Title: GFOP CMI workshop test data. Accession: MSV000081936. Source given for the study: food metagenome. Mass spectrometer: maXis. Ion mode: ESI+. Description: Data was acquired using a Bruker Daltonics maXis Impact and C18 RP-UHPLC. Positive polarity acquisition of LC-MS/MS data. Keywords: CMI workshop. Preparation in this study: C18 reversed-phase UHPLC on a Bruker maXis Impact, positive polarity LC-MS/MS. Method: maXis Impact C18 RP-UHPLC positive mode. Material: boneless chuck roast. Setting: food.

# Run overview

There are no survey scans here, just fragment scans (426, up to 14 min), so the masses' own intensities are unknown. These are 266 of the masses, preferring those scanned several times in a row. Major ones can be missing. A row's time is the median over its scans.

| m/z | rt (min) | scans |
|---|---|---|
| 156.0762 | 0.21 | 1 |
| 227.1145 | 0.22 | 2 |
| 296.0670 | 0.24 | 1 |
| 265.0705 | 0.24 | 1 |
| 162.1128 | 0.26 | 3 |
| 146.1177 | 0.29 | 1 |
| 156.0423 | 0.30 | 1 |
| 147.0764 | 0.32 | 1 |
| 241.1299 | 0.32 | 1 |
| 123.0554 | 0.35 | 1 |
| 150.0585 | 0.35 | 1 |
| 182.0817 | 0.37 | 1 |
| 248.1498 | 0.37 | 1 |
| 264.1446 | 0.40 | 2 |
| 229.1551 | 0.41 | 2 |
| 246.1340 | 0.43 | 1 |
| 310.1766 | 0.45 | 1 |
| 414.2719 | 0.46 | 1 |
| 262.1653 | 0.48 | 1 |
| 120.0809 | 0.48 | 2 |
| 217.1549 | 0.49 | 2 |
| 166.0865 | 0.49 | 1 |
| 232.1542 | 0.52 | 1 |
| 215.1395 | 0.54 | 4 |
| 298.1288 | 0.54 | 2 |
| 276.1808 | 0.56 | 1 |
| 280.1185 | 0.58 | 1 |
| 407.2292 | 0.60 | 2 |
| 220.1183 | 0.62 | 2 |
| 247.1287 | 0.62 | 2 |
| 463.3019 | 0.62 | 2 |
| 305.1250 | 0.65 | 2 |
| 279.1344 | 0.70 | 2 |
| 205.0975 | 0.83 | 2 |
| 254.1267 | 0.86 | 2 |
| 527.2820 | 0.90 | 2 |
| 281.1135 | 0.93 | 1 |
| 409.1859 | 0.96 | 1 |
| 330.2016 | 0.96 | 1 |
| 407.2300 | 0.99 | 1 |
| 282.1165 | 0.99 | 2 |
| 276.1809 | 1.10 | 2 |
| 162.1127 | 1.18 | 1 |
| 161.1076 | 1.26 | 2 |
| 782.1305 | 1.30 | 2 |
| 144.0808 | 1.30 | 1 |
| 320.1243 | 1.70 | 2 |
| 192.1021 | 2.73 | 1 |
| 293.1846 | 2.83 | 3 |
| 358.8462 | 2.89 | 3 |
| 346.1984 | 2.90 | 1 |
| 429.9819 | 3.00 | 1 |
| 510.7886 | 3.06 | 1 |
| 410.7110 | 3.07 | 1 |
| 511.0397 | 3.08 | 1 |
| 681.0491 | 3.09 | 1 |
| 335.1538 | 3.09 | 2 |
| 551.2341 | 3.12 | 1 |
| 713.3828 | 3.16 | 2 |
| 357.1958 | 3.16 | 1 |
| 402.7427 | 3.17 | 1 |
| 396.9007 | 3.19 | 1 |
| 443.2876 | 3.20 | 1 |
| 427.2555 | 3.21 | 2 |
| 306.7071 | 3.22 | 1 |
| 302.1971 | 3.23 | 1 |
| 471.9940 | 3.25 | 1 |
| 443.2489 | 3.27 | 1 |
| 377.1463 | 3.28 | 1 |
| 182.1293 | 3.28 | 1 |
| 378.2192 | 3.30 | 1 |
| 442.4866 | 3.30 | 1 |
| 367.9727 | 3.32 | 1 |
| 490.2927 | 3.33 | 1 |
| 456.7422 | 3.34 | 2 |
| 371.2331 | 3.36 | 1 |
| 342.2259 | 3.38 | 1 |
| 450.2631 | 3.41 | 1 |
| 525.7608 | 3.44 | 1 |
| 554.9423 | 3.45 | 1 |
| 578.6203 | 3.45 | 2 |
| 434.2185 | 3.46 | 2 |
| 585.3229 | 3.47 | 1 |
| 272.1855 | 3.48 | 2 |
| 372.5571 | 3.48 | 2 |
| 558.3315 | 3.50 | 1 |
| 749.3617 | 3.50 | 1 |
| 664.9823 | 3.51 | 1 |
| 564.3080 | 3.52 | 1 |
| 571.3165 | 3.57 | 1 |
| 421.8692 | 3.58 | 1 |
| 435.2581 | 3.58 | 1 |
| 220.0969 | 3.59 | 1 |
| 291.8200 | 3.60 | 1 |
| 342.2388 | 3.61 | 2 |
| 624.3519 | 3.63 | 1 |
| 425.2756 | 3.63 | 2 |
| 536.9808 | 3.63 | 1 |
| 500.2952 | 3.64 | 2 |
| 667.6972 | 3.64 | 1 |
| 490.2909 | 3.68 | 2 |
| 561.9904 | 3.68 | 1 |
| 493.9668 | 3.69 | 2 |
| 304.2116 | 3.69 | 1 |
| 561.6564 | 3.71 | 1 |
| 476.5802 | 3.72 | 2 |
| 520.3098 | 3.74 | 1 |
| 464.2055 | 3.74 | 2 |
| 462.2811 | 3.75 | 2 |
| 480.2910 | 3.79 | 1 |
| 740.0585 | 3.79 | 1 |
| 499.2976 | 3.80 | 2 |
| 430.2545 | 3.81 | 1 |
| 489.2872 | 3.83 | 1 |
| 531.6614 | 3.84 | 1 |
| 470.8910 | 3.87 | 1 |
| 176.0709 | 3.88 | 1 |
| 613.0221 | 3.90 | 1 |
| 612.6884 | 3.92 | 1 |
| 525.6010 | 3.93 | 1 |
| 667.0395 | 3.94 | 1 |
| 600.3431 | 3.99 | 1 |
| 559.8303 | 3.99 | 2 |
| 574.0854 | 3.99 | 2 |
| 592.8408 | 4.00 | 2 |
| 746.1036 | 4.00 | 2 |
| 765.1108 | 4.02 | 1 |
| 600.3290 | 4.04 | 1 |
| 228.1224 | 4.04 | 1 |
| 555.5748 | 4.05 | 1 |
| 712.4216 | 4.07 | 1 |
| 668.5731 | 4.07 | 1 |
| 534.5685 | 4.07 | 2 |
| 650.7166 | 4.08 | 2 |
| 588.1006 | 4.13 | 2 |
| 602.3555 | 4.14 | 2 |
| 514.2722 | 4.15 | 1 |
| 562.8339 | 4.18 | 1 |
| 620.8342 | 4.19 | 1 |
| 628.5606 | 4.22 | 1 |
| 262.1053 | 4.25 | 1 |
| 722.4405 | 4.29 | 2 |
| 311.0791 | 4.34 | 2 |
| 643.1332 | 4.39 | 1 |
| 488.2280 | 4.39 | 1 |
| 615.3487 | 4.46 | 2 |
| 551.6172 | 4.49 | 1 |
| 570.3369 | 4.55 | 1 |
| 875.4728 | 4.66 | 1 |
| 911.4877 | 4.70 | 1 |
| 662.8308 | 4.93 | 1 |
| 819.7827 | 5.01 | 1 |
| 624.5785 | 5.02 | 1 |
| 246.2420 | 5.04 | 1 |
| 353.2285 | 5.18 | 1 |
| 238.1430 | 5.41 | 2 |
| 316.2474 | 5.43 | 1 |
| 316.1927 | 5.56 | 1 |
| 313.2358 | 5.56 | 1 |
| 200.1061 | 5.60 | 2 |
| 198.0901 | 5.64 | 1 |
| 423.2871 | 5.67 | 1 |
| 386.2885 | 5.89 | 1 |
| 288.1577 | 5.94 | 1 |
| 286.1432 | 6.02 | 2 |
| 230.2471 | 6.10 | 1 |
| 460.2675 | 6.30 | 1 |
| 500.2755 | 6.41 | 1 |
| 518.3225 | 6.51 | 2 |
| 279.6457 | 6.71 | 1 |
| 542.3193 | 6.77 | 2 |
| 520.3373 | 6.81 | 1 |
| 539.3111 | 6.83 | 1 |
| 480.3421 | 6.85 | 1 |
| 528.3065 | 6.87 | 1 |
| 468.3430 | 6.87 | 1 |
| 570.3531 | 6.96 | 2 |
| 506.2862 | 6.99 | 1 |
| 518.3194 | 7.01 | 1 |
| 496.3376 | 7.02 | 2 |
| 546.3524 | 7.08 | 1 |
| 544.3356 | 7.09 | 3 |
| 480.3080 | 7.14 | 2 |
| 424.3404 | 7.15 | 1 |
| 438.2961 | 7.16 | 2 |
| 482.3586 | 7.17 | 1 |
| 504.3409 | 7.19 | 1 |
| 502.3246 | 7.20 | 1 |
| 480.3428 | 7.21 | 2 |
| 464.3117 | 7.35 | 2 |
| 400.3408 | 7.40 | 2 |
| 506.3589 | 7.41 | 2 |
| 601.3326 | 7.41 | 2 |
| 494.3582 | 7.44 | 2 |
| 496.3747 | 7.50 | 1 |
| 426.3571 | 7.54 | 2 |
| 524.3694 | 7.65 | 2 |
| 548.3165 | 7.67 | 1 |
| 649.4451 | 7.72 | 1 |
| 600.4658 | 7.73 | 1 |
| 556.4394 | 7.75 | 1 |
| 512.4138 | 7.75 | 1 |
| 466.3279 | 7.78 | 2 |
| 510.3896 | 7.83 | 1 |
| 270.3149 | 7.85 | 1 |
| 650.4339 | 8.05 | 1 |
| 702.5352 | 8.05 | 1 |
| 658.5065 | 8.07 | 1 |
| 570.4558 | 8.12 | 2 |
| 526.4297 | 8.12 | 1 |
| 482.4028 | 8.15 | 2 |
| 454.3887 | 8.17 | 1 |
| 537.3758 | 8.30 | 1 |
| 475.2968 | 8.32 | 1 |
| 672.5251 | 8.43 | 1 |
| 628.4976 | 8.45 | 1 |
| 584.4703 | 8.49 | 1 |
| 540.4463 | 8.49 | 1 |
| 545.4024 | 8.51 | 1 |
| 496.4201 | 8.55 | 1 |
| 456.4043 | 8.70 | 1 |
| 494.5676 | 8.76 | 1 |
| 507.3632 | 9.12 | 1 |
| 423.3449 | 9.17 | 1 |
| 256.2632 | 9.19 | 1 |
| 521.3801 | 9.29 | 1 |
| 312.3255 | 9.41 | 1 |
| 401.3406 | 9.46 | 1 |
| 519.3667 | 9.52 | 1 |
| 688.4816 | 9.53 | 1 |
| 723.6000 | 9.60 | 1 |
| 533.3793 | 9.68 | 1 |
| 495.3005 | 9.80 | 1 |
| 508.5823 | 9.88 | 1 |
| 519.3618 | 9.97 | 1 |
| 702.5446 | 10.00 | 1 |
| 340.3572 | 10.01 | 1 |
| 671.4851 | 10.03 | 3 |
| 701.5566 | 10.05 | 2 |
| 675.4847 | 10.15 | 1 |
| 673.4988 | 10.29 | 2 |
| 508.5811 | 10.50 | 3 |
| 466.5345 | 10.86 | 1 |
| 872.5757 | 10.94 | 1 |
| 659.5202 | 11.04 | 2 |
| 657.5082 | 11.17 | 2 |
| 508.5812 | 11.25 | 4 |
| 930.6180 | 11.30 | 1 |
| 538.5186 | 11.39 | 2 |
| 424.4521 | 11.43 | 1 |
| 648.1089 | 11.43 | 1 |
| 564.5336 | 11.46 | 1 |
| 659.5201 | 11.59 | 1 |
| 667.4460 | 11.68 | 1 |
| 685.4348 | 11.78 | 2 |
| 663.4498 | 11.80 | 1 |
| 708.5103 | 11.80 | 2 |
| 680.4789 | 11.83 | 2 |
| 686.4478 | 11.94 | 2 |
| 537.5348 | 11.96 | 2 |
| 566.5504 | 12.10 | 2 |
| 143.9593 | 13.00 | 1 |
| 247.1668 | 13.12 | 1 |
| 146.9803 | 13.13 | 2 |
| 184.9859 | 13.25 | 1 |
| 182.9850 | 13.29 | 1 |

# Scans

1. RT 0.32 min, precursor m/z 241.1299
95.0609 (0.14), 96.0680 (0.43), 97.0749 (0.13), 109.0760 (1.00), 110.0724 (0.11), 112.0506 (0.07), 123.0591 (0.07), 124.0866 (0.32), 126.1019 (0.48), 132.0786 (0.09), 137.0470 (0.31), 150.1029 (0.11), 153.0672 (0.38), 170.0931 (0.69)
Level 3: C10H16N4O3 | [M+H]+ | Anserine or isomer | OC(=O)C(Cc1cncn1C)N=C(O)CCN. Belongs to Organic acids and derivatives / Peptidomimetics.
Peak assignments:
m/z 95.0609 C5H7N2+
m/z 97.0749 C5H9N2+
m/z 109.0760 C6H9N2+
m/z 124.0866 C6H10N3+
m/z 126.1019 C6H12N3+
m/z 150.1029 C8H12N3+
m/z 170.0931 C7H12N3O2+

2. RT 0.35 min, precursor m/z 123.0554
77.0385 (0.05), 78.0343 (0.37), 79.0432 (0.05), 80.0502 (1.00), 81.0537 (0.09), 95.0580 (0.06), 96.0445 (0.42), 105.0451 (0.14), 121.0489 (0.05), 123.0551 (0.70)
Nicotinamide, NC(=O)c1cccnc1; C6H6N2O, [M+H]+. No standard was run. Likely class: Pyridines and derivatives.
Peak assignments:
m/z 78.0343 C5H4N+
m/z 80.0502 C5H6N+
m/z 96.0445 C5H6NO+
m/z 105.0451 C6H5N2+
Candidates for C6H6N2O [M+H]+, with the chance of each:
Nicotinamide, NC(=O)c1cccnc1: 90%
not listed: 10%

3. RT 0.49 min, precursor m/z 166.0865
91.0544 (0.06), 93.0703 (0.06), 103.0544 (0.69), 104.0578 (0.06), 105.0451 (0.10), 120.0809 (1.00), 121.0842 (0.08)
[M+H]+ of Phenylalanine (C9H11NO2); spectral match. NC(Cc1ccccc1)C(=O)O. (Organic acids and derivatives / Carboxylic acids and derivatives).
Peak assignments:
m/z 91.0544 C7H7+ benzyl/tropylium
m/z 93.0703 C7H9+ (*Cc1ccccc1)
m/z 103.0544 C8H7+
m/z 120.0809 C8H10N+ phenylalanine immonium

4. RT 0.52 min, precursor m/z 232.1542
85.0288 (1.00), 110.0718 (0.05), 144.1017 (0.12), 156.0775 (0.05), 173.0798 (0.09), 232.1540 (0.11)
Lipid: CAR 4:0 (C11H21NO4, [M+H]+). The spectrum gives chain length, not branching or attachment site.
Peak assignments:
m/z 85.0288 C4H5O2+
m/z 144.1017 C7H14NO2+
m/z 173.0798 C8H13O4+
m/z 232.1540 C11H22NO4+ (precursor)

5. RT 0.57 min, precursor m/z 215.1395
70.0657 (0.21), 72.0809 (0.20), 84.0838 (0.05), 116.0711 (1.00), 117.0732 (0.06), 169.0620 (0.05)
[M+H]+ of Valylproline (C10H18N2O3); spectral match. CC(C)C(N)C(=O)N1CCCC1C(=O)O. (Carboxylic acids and derivatives).
Peak assignments:
m/z 70.0657 C4H8N+ pyrrolinium (proline/pyrrolidine immonium)
m/z 72.0809 C4H10N+ valine immonium
m/z 116.0711 C5H10NO2+ (*N1CCCC1C(=O)O)

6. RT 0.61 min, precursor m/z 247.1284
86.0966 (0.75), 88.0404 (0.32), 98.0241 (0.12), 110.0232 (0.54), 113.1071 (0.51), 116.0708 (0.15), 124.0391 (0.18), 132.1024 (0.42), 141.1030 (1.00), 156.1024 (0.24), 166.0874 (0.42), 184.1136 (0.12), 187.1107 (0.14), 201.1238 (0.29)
[M+H]+ of C10H18N2O5. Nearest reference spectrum aspartylleucine, CC(C)CC(NC(=O)C(N)CC(=O)O)C(=O)O; the fit is partial, so an isomer is as likely. Belongs to Carboxylic acids and derivatives.
Peak assignments:
m/z 86.0966 C5H12N+
m/z 88.0404 C3H6NO2+
m/z 98.0241 C4H4NO2+
m/z 110.0232 C5H4NO2+
m/z 113.1071 C6H13N2+
m/z 116.0708 C5H10NO2+
m/z 124.0391 C6H6NO2+
m/z 132.1024 C6H14NO2+
m/z 141.1030 C7H13N2O+
m/z 156.1024 C8H14NO2+
m/z 166.0874 C9H12NO2+
m/z 201.1238 C9H17N2O3+

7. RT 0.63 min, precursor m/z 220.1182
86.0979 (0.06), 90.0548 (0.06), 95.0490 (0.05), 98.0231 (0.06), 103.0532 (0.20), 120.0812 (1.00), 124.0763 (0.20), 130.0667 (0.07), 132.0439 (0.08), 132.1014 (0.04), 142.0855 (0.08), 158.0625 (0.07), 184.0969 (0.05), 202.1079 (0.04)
Likely pantothenic acid, CC(C)(CO)C(O)C(=O)NCCC(=O)O (C9H17NO5, [M+H]+).
Peak assignments:
m/z 90.0548 C3H8NO2+
m/z 95.0490 C6H7O+
m/z 98.0231 C4H4NO2+
m/z 103.0532 C8H7+
m/z 120.0812 C8H10N+
m/z 124.0763 C7H10NO+
m/z 132.0439 C8H6NO+
m/z 132.1014 C6H14NO2+
m/z 142.0855 C7H12NO2+
m/z 184.0969 C9H14NO3+
m/z 202.1079 C9H16NO4+
Candidates for C9H17NO5 [M+H]+, with the chance of each:
pantothenic acid, CC(C)(CO)C(O)C(=O)NCCC(=O)O: 88%
not listed: 12%

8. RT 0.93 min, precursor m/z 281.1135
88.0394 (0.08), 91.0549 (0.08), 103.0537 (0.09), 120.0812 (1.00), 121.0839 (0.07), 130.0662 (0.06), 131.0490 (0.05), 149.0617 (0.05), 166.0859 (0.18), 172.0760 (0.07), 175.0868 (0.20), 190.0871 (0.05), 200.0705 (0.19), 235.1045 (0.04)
[M+H]+ of Asp-Phe (C13H16N2O5); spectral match. NC(CC(=O)O)C(=O)NC(Cc1ccccc1)C(=O)O. Belongs to Carboxylic acids and derivatives.
Peak assignments:
m/z 88.0394 C3H6NO2+
m/z 91.0549 C7H7+ benzyl/tropylium
m/z 103.0537 C8H7+
m/z 120.0812 C8H10N+ phenylalanine immonium
m/z 130.0662 C9H8N+
m/z 131.0490 C9H7O+
m/z 166.0859 C9H12NO2+ (*NC(Cc1ccccc1)C(=O)O)
m/z 172.0760 C11H10NO+
m/z 175.0868 C10H11N2O+
m/z 190.0871 C11H12NO2+
m/z 200.0705 C12H10NO2+

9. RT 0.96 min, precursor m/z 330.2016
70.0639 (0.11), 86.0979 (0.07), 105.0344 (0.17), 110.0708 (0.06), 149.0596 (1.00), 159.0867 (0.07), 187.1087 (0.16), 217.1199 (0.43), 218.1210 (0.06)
Tentatively Ile-Pro-Thr, CCC(C)C(N)C(=O)N1CCCC1C(=O)NC(C(=O)O)C(C)O or a related isomer (C15H27N3O5, [M+H]+). A better scan would help confirm this.
Peak assignments:
m/z 70.0639 C4H8N+
m/z 105.0344 C7H5O+
m/z 110.0708 C5H8N3+
m/z 149.0596 C9H9O2+
m/z 187.1087 C8H15N2O3+
m/z 217.1199 C9H17N2O4+
Candidates for C15H27N3O5 [M+H]+, with the chance of each:
Ile-Pro-Thr, CCC(C)C(N)C(=O)N1CCCC1C(=O)NC(C(=O)O)C(C)O: 16%
Leu-Pro-Thr, CC(C)CC(N)C(=O)N1CCCC1C(=O)NC(C(=O)O)C(C)O: 4%
not listed: 80%

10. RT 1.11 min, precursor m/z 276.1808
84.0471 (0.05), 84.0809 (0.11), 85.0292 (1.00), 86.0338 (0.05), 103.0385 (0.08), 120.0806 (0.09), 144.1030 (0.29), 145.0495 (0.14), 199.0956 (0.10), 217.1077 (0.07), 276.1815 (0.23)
acylcarnitine; CAR 6:0;O; C13H25NO5; [M+H]+.
Peak assignments:
m/z 84.0809 C5H10N+
m/z 85.0292 C4H5O2+
m/z 103.0385 C4H7O3+
m/z 120.0806 C8H10N+
m/z 144.1030 C7H14NO2+
m/z 145.0495 C6H9O4+
m/z 199.0956 C10H15O4+
m/z 217.1077 C10H17O5+
m/z 276.1815 C13H26NO5+ (precursor)

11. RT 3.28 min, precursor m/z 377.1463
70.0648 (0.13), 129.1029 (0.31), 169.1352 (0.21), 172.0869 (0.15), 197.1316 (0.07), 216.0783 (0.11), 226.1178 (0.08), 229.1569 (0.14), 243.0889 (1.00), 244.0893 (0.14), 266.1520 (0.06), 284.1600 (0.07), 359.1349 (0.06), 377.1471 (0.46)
Tentatively Riboflavin, Cc1cc2nc3c(=O)[nH]c(=O)nc-3n(CC(O)C(O)C(O)CO)c2cc1C (C17H20N4O6, [M+H]+). Likely class: Pteridines and derivatives.
Peak assignments:
m/z 70.0648 C4H8N+
m/z 129.1029 C6H13N2O+
m/z 172.0869 C10H10N3+
m/z 197.1316 C15H17+
m/z 226.1178 C10H16N3O3+
m/z 359.1349 C17H19N4O5+
m/z 377.1471 C17H21N4O6+ (precursor)
Candidates for C17H20N4O6 [M+H]+, with the chance of each:
Riboflavin, Cc1cc2nc3c(=O)[nH]c(=O)nc-3n(CC(O)C(O)C(O)CO)c2cc1C: 67%
Cc1cc2nc3[nH]c(=O)n(CC(O)C(O)C(O)CO)c(=O)c3nc2cc1C: 10%
Cc1cc2nc(-c3nnco3)c(=O)n(CC(O)C(O)C(O)CO)c2cc1C: 7%
Cc1cccc2c1nc1c(=O)n(C)c(=O)nc-1n2CC(O)C(O)C(O)CO: 4%
not listed: 12%

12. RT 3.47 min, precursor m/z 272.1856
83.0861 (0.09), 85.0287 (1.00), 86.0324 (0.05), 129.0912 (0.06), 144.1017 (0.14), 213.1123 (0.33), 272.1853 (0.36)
Fragments are those of a acylcarnitine. Mass fits CAR 7:1, C14H25NO4, as [M+H]+.
Peak assignments:
m/z 83.0861 C6H11+
m/z 85.0287 C4H5O2+
m/z 129.0912 C7H13O2+
m/z 144.1017 C7H14NO2+
m/z 213.1123 C11H17O4+
m/z 272.1853 C14H26NO4+ (precursor)

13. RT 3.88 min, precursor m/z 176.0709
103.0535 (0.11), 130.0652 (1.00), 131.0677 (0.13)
Likely Indole-3-acetic acid, O=C(O)Cc1c[nH]c2ccccc12 (C10H9NO2, [M+H]+). Likely class: Indoles and derivatives.
Peak assignments:
m/z 103.0535 C8H7+
m/z 130.0652 C9H8N+ indolylmethyl (quinolinium)
Candidates for C10H9NO2 [M+H]+, with the chance of each:
Indole-3-acetic acid, O=C(O)Cc1c[nH]c2ccccc12: 71%
not listed: 29%

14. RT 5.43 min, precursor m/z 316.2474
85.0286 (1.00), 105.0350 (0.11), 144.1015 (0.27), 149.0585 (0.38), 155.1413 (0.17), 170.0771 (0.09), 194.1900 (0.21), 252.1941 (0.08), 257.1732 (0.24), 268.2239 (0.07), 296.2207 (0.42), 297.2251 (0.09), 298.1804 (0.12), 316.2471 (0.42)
acylcarnitine; CAR 10:0; C17H33NO4; [M+H]+.
Peak assignments:
m/z 85.0286 C4H5O2+
m/z 144.1015 C7H14NO2+
m/z 149.0585 C9H9O2+
m/z 194.1900 C13H24N+
m/z 252.1941 C15H26NO2+
m/z 257.1732 C14H25O4+
m/z 316.2471 C17H34NO4+ (precursor)

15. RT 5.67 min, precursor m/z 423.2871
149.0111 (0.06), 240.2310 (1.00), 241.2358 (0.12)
[M+H]+ of C20H42N2O5S; probably CCCCCCCCCCCC(=O)NCCC[N+](C)(C)CC(O)CS(=O)(=O)[O-] or a near isomer.
Peak assignments:
m/z 240.2310 C15H30NO+

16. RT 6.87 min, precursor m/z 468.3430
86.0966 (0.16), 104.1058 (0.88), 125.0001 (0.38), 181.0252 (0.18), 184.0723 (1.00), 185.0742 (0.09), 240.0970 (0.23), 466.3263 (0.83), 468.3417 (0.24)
A weak lead: LPC O-15:0, C23H50NO6P, [M+H]+.
Peak assignments:
m/z 86.0966 C5H12N+
m/z 104.1058 C5H14NO+
m/z 125.0001 C2H6O4P+
m/z 181.0252 C5H10O5P+
m/z 184.0723 C5H15NO4P+
m/z 468.3417 C23H51NO6P+ (precursor)

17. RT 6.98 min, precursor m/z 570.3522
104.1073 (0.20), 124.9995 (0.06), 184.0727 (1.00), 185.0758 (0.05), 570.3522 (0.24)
lysophosphatidylcholine; LPC 22:5; C30H52NO7P; [M+H]+.
Peak assignments:
m/z 104.1073 C5H14NO+
m/z 124.9995 C2H6O4P+
m/z 184.0727 C5H15NO4P+
m/z 570.3522 C30H53NO7P+ (precursor)

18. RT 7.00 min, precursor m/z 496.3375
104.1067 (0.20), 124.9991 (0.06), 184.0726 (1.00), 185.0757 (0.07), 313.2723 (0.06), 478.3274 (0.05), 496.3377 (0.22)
lysophosphatidylcholine; LPC 16:0; C24H50NO7P; [M+H]+.
Peak assignments:
m/z 104.1067 C5H14NO+
m/z 124.9991 C2H6O4P+
m/z 184.0726 C5H15NO4P+
m/z 313.2723 C19H37O3+
m/z 478.3274 C24H49NO6P+
m/z 496.3377 C24H51NO7P+ (precursor)

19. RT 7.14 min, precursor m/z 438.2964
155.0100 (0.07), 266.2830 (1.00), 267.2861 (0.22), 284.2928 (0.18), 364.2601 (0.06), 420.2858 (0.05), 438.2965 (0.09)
Lipid LPE O-16:1 (C21H44NO6P, [M+H]+), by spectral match. (ether lysophosphatidylethanolamine).
Peak assignments:
m/z 155.0100 C3H8O5P+
m/z 266.2830 C18H36N+
m/z 284.2928 C18H38NO+
m/z 364.2601 C18H39NO4P+
m/z 420.2858 C21H43NO5P+
m/z 438.2965 C21H45NO6P+ (precursor)

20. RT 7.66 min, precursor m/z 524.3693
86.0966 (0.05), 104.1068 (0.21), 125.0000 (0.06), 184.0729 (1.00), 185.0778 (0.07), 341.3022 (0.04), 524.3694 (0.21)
lysophosphatidylcholine; LPC 18:0; C26H54NO7P; [M+H]+.
Peak assignments:
m/z 86.0966 C5H12N+
m/z 104.1068 C5H14NO+
m/z 125.0000 C2H6O4P+
m/z 184.0729 C5H15NO4P+
m/z 341.3022 C21H41O3+
m/z 524.3694 C26H55NO7P+ (precursor)

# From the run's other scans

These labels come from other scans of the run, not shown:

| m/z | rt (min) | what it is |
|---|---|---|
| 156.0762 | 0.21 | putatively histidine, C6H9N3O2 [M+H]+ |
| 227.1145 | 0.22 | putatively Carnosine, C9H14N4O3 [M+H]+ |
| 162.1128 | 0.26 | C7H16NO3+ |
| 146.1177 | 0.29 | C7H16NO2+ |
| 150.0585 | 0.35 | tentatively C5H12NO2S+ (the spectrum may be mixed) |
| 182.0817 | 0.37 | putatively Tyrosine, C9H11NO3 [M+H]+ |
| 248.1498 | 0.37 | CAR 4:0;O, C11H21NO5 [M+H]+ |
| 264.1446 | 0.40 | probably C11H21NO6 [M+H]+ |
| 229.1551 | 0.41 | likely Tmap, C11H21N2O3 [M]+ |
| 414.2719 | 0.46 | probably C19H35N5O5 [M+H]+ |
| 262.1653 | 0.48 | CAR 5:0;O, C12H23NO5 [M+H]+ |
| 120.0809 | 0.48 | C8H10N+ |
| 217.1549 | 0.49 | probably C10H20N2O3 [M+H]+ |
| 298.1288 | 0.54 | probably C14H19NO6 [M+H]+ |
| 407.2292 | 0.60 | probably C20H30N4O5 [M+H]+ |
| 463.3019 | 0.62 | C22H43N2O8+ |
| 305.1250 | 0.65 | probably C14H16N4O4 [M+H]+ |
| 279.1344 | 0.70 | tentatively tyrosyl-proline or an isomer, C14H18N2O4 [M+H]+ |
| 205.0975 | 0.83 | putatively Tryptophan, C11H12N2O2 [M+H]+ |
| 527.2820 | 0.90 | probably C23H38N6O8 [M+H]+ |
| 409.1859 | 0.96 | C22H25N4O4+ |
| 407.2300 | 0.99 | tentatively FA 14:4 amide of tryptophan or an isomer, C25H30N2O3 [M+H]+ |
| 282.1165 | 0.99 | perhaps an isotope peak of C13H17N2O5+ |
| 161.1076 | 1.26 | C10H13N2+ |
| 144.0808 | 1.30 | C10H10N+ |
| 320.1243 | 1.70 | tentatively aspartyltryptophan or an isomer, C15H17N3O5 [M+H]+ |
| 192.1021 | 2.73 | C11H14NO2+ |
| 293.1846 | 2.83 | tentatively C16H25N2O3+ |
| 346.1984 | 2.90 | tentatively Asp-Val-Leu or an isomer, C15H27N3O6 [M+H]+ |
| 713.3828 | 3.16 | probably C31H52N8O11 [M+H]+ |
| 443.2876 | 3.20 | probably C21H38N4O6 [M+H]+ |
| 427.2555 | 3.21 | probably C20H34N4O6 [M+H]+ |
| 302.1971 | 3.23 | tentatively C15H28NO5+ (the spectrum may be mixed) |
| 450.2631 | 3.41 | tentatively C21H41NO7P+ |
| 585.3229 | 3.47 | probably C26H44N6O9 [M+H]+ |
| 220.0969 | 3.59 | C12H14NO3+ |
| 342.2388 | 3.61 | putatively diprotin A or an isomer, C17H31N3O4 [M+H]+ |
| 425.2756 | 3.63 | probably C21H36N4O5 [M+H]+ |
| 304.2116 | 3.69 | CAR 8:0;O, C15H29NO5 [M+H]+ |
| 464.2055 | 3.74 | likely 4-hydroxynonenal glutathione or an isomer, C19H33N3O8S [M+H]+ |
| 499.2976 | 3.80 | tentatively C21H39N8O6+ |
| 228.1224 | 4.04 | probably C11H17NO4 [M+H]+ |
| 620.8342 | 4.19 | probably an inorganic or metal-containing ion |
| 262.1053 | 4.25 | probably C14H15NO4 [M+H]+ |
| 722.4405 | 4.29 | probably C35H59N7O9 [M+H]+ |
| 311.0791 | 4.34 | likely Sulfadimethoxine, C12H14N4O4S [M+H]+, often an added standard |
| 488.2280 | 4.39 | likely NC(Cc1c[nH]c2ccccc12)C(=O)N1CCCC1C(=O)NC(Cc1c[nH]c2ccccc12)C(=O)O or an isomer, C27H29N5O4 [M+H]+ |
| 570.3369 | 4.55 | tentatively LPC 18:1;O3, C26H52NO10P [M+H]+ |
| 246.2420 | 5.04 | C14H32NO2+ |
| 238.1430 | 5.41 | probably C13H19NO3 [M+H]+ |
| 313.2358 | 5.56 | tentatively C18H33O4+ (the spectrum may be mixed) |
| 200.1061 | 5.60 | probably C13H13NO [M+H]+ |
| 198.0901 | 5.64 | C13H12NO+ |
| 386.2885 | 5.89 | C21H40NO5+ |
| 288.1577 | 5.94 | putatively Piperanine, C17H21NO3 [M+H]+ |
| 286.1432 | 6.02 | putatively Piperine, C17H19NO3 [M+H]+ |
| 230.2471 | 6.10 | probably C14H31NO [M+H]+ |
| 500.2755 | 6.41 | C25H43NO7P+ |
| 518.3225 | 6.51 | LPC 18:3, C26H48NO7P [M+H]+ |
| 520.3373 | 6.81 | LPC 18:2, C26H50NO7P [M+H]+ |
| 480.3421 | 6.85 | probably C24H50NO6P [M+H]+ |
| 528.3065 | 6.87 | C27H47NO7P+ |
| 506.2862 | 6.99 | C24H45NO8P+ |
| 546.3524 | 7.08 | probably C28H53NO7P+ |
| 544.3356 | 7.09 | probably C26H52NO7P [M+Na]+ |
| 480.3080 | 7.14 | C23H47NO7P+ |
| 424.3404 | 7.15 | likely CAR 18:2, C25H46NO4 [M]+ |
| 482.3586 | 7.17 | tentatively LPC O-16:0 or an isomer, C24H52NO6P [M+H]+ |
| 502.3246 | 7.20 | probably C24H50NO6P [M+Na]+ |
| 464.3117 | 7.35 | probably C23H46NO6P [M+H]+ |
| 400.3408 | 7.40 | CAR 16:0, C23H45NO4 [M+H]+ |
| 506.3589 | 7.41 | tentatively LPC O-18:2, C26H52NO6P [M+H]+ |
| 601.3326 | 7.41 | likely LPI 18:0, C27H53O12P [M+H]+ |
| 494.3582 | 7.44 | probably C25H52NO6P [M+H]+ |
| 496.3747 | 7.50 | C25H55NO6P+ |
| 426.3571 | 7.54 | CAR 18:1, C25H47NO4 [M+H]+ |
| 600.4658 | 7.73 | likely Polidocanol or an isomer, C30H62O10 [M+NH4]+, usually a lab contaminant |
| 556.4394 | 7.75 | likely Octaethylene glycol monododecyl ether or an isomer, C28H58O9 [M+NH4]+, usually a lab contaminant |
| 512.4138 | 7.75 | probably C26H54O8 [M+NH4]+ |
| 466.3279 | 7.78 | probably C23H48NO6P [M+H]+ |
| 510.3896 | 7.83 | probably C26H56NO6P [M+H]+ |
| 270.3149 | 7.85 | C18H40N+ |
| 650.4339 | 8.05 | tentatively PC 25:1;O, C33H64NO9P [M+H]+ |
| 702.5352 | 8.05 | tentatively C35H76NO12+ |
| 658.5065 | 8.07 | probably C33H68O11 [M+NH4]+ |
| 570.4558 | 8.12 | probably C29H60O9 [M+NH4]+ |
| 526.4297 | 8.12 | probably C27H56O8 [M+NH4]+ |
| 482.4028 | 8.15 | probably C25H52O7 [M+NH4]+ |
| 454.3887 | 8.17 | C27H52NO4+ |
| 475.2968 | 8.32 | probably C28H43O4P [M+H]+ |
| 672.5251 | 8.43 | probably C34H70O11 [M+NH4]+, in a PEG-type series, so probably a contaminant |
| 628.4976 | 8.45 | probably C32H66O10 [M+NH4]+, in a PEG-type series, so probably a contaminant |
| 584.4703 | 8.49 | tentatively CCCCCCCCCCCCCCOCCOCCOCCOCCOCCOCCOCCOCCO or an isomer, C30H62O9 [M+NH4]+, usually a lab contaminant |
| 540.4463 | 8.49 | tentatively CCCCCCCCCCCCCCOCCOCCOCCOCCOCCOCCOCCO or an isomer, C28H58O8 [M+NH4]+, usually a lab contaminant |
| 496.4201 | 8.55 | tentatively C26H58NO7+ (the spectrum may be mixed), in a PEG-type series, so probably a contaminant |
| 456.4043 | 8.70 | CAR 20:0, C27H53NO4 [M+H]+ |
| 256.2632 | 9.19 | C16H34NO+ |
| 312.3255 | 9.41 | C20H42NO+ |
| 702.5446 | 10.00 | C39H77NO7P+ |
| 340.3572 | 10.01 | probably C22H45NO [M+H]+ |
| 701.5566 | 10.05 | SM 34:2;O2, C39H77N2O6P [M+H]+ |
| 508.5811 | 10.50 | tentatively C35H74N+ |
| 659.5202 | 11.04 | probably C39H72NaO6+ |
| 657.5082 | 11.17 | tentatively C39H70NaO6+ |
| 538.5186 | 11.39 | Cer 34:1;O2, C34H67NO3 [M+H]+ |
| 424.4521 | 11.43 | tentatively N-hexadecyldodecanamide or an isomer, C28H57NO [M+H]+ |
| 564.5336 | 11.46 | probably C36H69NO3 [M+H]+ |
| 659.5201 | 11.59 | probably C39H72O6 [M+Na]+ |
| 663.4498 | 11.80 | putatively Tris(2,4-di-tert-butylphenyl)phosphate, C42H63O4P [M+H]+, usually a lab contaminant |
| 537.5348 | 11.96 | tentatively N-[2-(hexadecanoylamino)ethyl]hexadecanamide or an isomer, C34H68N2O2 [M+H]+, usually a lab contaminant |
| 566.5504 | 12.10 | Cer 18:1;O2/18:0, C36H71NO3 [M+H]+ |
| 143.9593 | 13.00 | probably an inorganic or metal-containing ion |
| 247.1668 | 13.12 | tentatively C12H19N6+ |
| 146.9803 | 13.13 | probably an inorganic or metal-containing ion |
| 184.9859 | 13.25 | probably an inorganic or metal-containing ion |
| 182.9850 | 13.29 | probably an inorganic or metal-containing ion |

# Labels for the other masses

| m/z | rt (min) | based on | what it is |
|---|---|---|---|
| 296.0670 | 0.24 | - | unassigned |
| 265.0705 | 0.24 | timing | probably [M+K]+ of the molecule that gives 227.1145 (putatively Carnosine) |
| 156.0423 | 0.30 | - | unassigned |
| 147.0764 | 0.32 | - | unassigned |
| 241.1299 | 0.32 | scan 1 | tentatively Anserine or an isomer, C10H16N4O3 [M+H]+ |
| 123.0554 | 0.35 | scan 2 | Nicotinamide, C6H6N2O [M+H]+ |
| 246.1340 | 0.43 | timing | probably [M+H-H2O]+ of the molecule that gives 264.1446 (C11H21NO6) |
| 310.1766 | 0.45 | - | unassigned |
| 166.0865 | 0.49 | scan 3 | putatively Phenylalanine, C9H11NO2 [M+H]+ |
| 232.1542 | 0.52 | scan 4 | CAR 4:0, C11H21NO4 [M+H]+ |
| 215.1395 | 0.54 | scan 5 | putatively Valylproline, C10H18N2O3 [M+H]+ |
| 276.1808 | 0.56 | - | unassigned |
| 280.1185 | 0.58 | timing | probably [M+H-H2O]+ of the molecule that gives 298.1288 (C14H19NO6) |
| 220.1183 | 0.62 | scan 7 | likely pantothenic acid, C9H17NO5 [M+H]+ |
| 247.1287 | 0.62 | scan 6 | tentatively aspartylleucine or an isomer, C10H18N2O5 [M+H]+ |
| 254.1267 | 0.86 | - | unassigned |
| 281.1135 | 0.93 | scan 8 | putatively Asp-Phe, C13H16N2O5 [M+H]+ |
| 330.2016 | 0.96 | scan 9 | tentatively Ile-Pro-Thr or an isomer, C15H27N3O5 [M+H]+ |
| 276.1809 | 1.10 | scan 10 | CAR 6:0;O, C13H25NO5 [M+H]+ |
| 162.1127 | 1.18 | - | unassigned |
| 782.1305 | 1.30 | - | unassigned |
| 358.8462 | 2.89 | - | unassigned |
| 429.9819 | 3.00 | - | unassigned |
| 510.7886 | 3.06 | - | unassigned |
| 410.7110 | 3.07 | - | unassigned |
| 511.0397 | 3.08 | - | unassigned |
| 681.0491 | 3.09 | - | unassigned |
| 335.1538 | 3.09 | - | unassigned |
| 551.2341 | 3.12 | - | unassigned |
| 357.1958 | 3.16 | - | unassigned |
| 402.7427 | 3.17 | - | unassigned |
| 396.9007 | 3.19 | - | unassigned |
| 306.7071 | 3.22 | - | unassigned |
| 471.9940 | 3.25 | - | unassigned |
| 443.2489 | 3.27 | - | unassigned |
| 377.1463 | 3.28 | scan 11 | tentatively Riboflavin, C17H20N4O6 [M+H]+ |
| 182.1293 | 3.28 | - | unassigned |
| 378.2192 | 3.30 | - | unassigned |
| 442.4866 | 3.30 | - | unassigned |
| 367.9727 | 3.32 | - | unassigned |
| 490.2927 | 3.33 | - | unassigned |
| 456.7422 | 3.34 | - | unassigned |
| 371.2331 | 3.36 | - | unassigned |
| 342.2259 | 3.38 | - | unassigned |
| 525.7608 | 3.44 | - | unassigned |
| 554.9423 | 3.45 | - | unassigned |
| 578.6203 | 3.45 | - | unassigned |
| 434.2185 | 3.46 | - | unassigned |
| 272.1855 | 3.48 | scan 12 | CAR 7:1, C14H25NO4 [M+H]+ |
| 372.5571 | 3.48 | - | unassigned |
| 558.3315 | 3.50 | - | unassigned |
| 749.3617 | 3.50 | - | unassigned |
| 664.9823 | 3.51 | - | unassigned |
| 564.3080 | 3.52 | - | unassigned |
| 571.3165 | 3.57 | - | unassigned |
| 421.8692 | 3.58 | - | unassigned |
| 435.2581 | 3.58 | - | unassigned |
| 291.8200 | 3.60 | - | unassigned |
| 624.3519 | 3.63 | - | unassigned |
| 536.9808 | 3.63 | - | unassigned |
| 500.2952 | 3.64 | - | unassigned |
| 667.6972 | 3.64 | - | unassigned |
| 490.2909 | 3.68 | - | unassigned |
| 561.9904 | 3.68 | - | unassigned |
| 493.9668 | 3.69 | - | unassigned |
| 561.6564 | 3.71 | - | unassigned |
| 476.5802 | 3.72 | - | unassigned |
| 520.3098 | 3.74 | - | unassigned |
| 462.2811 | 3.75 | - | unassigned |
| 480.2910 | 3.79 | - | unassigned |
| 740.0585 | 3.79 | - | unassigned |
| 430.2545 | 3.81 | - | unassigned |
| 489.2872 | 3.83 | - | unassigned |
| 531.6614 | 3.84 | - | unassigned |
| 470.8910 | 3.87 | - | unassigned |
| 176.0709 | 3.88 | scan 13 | likely Indole-3-acetic acid, C10H9NO2 [M+H]+ |
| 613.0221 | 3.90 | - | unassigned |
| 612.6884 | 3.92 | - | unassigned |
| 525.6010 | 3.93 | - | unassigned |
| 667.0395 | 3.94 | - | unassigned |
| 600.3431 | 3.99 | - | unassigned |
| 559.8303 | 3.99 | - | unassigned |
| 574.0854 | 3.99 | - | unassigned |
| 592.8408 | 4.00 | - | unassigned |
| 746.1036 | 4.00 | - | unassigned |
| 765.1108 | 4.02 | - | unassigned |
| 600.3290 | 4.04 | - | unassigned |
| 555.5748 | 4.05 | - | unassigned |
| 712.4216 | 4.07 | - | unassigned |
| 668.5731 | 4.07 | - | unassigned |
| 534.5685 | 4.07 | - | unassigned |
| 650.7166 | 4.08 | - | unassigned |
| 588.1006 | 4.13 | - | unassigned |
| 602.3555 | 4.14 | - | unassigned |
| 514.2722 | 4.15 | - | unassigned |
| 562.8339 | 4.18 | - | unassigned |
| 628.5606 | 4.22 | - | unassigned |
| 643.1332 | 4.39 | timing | probably [2M+Na]+ of the molecule that gives 311.0791 (likely Sulfadimethoxine), often an added standard |
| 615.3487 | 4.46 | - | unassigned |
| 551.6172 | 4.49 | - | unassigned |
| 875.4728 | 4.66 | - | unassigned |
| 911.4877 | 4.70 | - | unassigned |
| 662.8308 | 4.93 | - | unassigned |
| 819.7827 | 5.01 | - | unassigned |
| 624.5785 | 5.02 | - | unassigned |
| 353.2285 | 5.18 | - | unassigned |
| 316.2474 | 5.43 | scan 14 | CAR 10:0, C17H33NO4 [M+H]+ |
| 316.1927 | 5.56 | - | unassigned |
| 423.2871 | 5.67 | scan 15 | likely CCCCCCCCCCCC(=O)NCCC[N+](C)(C)CC(O)CS(=O)(=O)[O-] or an isomer, C20H42N2O5S [M+H]+, usually a lab contaminant |
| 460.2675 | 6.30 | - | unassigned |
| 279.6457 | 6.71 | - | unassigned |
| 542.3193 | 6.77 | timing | probably [M+Na]+ of the molecule that gives 520.3373 (LPC 18:2) |
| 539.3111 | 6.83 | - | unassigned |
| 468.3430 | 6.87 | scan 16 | tentatively LPC O-15:0, C23H50NO6P [M+H]+ |
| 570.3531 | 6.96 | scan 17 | LPC 22:5, C30H52NO7P [M+H]+ |
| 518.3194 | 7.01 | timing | probably [M+Na]+ of the molecule that gives 496.3376 (LPC 16:0) |
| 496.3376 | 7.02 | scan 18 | LPC 16:0, C24H50NO7P [M+H]+ |
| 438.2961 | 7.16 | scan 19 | putatively LPE O-16:1, C21H44NO6P [M+H]+ |
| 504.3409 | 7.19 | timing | probably [M+Na]+ of the molecule that gives 482.3586 (tentatively LPC O-16:0 or an isomer) |
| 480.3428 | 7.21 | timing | probably [M+H]+ of the molecule that gives 502.3246 (C24H50NO6P) |
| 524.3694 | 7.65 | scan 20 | LPC 18:0, C26H54NO7P [M+H]+ |
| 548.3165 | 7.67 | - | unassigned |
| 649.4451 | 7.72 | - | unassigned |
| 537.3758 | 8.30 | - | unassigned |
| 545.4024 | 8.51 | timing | probably [M+Na]+ of the molecule that gives 540.4463 (tentatively CCCCCCCCCCCCCCOCCOCCOCCOCCOCCOCCOCCO or an isomer), usually a lab contaminant |
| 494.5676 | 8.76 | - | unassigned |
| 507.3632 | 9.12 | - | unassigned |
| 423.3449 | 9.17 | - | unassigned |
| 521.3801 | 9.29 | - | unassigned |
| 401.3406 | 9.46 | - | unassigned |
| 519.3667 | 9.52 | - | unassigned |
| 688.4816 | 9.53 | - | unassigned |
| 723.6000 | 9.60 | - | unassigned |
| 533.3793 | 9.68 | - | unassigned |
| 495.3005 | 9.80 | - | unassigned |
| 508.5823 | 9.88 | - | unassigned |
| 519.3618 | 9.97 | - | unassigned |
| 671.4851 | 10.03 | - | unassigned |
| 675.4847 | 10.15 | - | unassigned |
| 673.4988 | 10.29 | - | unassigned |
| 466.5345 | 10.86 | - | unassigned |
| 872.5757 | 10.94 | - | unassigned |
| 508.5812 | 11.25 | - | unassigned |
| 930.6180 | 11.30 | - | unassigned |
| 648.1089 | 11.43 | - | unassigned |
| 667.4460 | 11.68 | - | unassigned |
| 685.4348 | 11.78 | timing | probably [M+Na]+ of the molecule that gives 663.4498 (putatively Tris(2,4-di-tert-butylphenyl)phosphate), usually a lab contaminant |
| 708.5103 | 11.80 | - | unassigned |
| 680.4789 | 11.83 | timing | probably [M+NH4]+ of the molecule that gives 663.4498 (putatively Tris(2,4-di-tert-butylphenyl)phosphate), usually a lab contaminant |
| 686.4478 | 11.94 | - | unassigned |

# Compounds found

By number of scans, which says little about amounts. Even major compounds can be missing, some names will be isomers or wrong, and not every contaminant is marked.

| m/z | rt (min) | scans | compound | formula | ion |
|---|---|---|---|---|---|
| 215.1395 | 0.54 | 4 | putatively Valylproline | C10H18N2O3 | [M+H]+ |
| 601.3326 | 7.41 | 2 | likely LPI 18:0 | C27H53O12P | [M+H]+ |
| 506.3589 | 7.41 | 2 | tentatively LPC O-18:2 | C26H52NO6P | [M+H]+ |
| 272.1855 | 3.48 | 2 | CAR 7:1 | C14H25NO4 | [M+H]+ |
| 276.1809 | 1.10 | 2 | CAR 6:0;O | C13H25NO5 | [M+H]+ |
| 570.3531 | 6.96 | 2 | LPC 22:5 | C30H52NO7P | [M+H]+ |
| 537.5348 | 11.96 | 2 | tentatively N-[2-(hexadecanoylamino)ethyl]hexadecanamide or an isomer, usually a lab contaminant | C34H68N2O2 | [M+H]+ |
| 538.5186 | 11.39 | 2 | Cer 34:1;O2 | C34H67NO3 | [M+H]+ |
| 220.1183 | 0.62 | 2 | likely pantothenic acid | C9H17NO5 | [M+H]+ |
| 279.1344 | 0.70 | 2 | tentatively tyrosyl-proline or an isomer | C14H18N2O4 | [M+H]+ |
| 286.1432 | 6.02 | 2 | putatively Piperine | C17H19NO3 | [M+H]+ |
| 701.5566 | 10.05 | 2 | SM 34:2;O2 | C39H77N2O6P | [M+H]+ |
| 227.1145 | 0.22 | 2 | putatively Carnosine | C9H14N4O3 | [M+H]+ |
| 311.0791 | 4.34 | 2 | likely Sulfadimethoxine, often an added standard | C12H14N4O4S | [M+H]+ |
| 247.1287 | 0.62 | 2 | tentatively aspartylleucine or an isomer | C10H18N2O5 | [M+H]+ |
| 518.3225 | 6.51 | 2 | LPC 18:3 | C26H48NO7P | [M+H]+ |
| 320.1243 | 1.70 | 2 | tentatively aspartyltryptophan or an isomer | C15H17N3O5 | [M+H]+ |
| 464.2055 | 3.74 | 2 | likely 4-hydroxynonenal glutathione or an isomer | C19H33N3O8S | [M+H]+ |
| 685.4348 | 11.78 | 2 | putatively Tris(2,4-di-tert-butylphenyl)phosphate, usually a lab contaminant | C42H63O4P | probably [M+Na]+ |
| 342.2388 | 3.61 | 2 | putatively diprotin A or an isomer | C17H31N3O4 | [M+H]+ |
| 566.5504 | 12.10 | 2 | Cer 18:1;O2/18:0 | C36H71NO3 | [M+H]+ |
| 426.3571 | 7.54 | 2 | CAR 18:1 | C25H47NO4 | [M+H]+ |
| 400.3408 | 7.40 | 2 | CAR 16:0 | C23H45NO4 | [M+H]+ |
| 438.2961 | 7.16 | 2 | putatively LPE O-16:1 | C21H44NO6P | [M+H]+ |
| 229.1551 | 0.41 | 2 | likely Tmap | C11H21N2O3 | [M]+ |
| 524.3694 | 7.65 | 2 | LPC 18:0 | C26H54NO7P | [M+H]+ |
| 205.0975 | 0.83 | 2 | putatively Tryptophan | C11H12N2O2 | [M+H]+ |
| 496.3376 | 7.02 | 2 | LPC 16:0 | C24H50NO7P | [M+H]+ |
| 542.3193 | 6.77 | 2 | LPC 18:2 | C26H50NO7P | probably [M+Na]+ |
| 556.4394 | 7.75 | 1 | likely Octaethylene glycol monododecyl ether or an isomer, usually a lab contaminant | C28H58O9 | [M+NH4]+ |
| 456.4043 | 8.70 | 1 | CAR 20:0 | C27H53NO4 | [M+H]+ |
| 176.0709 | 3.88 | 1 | likely Indole-3-acetic acid | C10H9NO2 | [M+H]+ |
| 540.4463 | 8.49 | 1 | tentatively CCCCCCCCCCCCCCOCCOCCOCCOCCOCCOCCOCCO or an isomer, usually a lab contaminant | C28H58O8 | [M+NH4]+ |
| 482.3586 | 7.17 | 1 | tentatively LPC O-16:0 or an isomer | C24H52NO6P | [M+H]+ |
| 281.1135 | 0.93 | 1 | putatively Asp-Phe | C13H16N2O5 | [M+H]+ |
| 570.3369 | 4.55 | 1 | tentatively LPC 18:1;O3 | C26H52NO10P | [M+H]+ |
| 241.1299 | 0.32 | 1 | tentatively Anserine or an isomer | C10H16N4O3 | [M+H]+ |
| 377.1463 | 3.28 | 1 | tentatively Riboflavin | C17H20N4O6 | [M+H]+ |
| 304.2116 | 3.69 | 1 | CAR 8:0;O | C15H29NO5 | [M+H]+ |
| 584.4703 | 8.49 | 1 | tentatively CCCCCCCCCCCCCCOCCOCCOCCOCCOCCOCCOCCOCCO or an isomer, usually a lab contaminant | C30H62O9 | [M+NH4]+ |
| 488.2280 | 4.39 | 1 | likely NC(Cc1c[nH]c2ccccc12)C(=O)N1CCCC1C(=O)NC(Cc1c[nH]c2ccccc12)C(=O)O or an isomer | C27H29N5O4 | [M+H]+ |
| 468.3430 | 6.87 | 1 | tentatively LPC O-15:0 | C23H50NO6P | [M+H]+ |
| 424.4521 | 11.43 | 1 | tentatively N-hexadecyldodecanamide or an isomer | C28H57NO | [M+H]+ |
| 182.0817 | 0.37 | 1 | putatively Tyrosine | C9H11NO3 | [M+H]+ |
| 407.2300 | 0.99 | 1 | tentatively FA 14:4 amide of tryptophan or an isomer | C25H30N2O3 | [M+H]+ |
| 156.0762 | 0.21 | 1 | putatively histidine | C6H9N3O2 | [M+H]+ |
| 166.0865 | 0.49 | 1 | putatively Phenylalanine | C9H11NO2 | [M+H]+ |
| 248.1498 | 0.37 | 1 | CAR 4:0;O | C11H21NO5 | [M+H]+ |
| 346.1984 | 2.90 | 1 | tentatively Asp-Val-Leu or an isomer | C15H27N3O6 | [M+H]+ |
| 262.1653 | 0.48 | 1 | CAR 5:0;O | C12H23NO5 | [M+H]+ |
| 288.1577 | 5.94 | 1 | putatively Piperanine | C17H21NO3 | [M+H]+ |
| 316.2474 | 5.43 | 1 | CAR 10:0 | C17H33NO4 | [M+H]+ |
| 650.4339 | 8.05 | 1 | tentatively PC 25:1;O | C33H64NO9P | [M+H]+ |
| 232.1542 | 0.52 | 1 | CAR 4:0 | C11H21NO4 | [M+H]+ |
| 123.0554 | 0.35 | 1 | Nicotinamide | C6H6N2O | [M+H]+ |
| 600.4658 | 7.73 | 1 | likely Polidocanol or an isomer, usually a lab contaminant | C30H62O10 | [M+NH4]+ |
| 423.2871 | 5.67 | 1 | likely CCCCCCCCCCCC(=O)NCCC[N+](C)(C)CC(O)CS(=O)(=O)[O-] or an isomer, usually a lab contaminant | C20H42N2O5S | [M+H]+ |
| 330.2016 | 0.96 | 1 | tentatively Ile-Pro-Thr or an isomer | C15H27N3O5 | [M+H]+ |
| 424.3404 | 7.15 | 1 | likely CAR 18:2 | C25H46NO4 | [M]+ |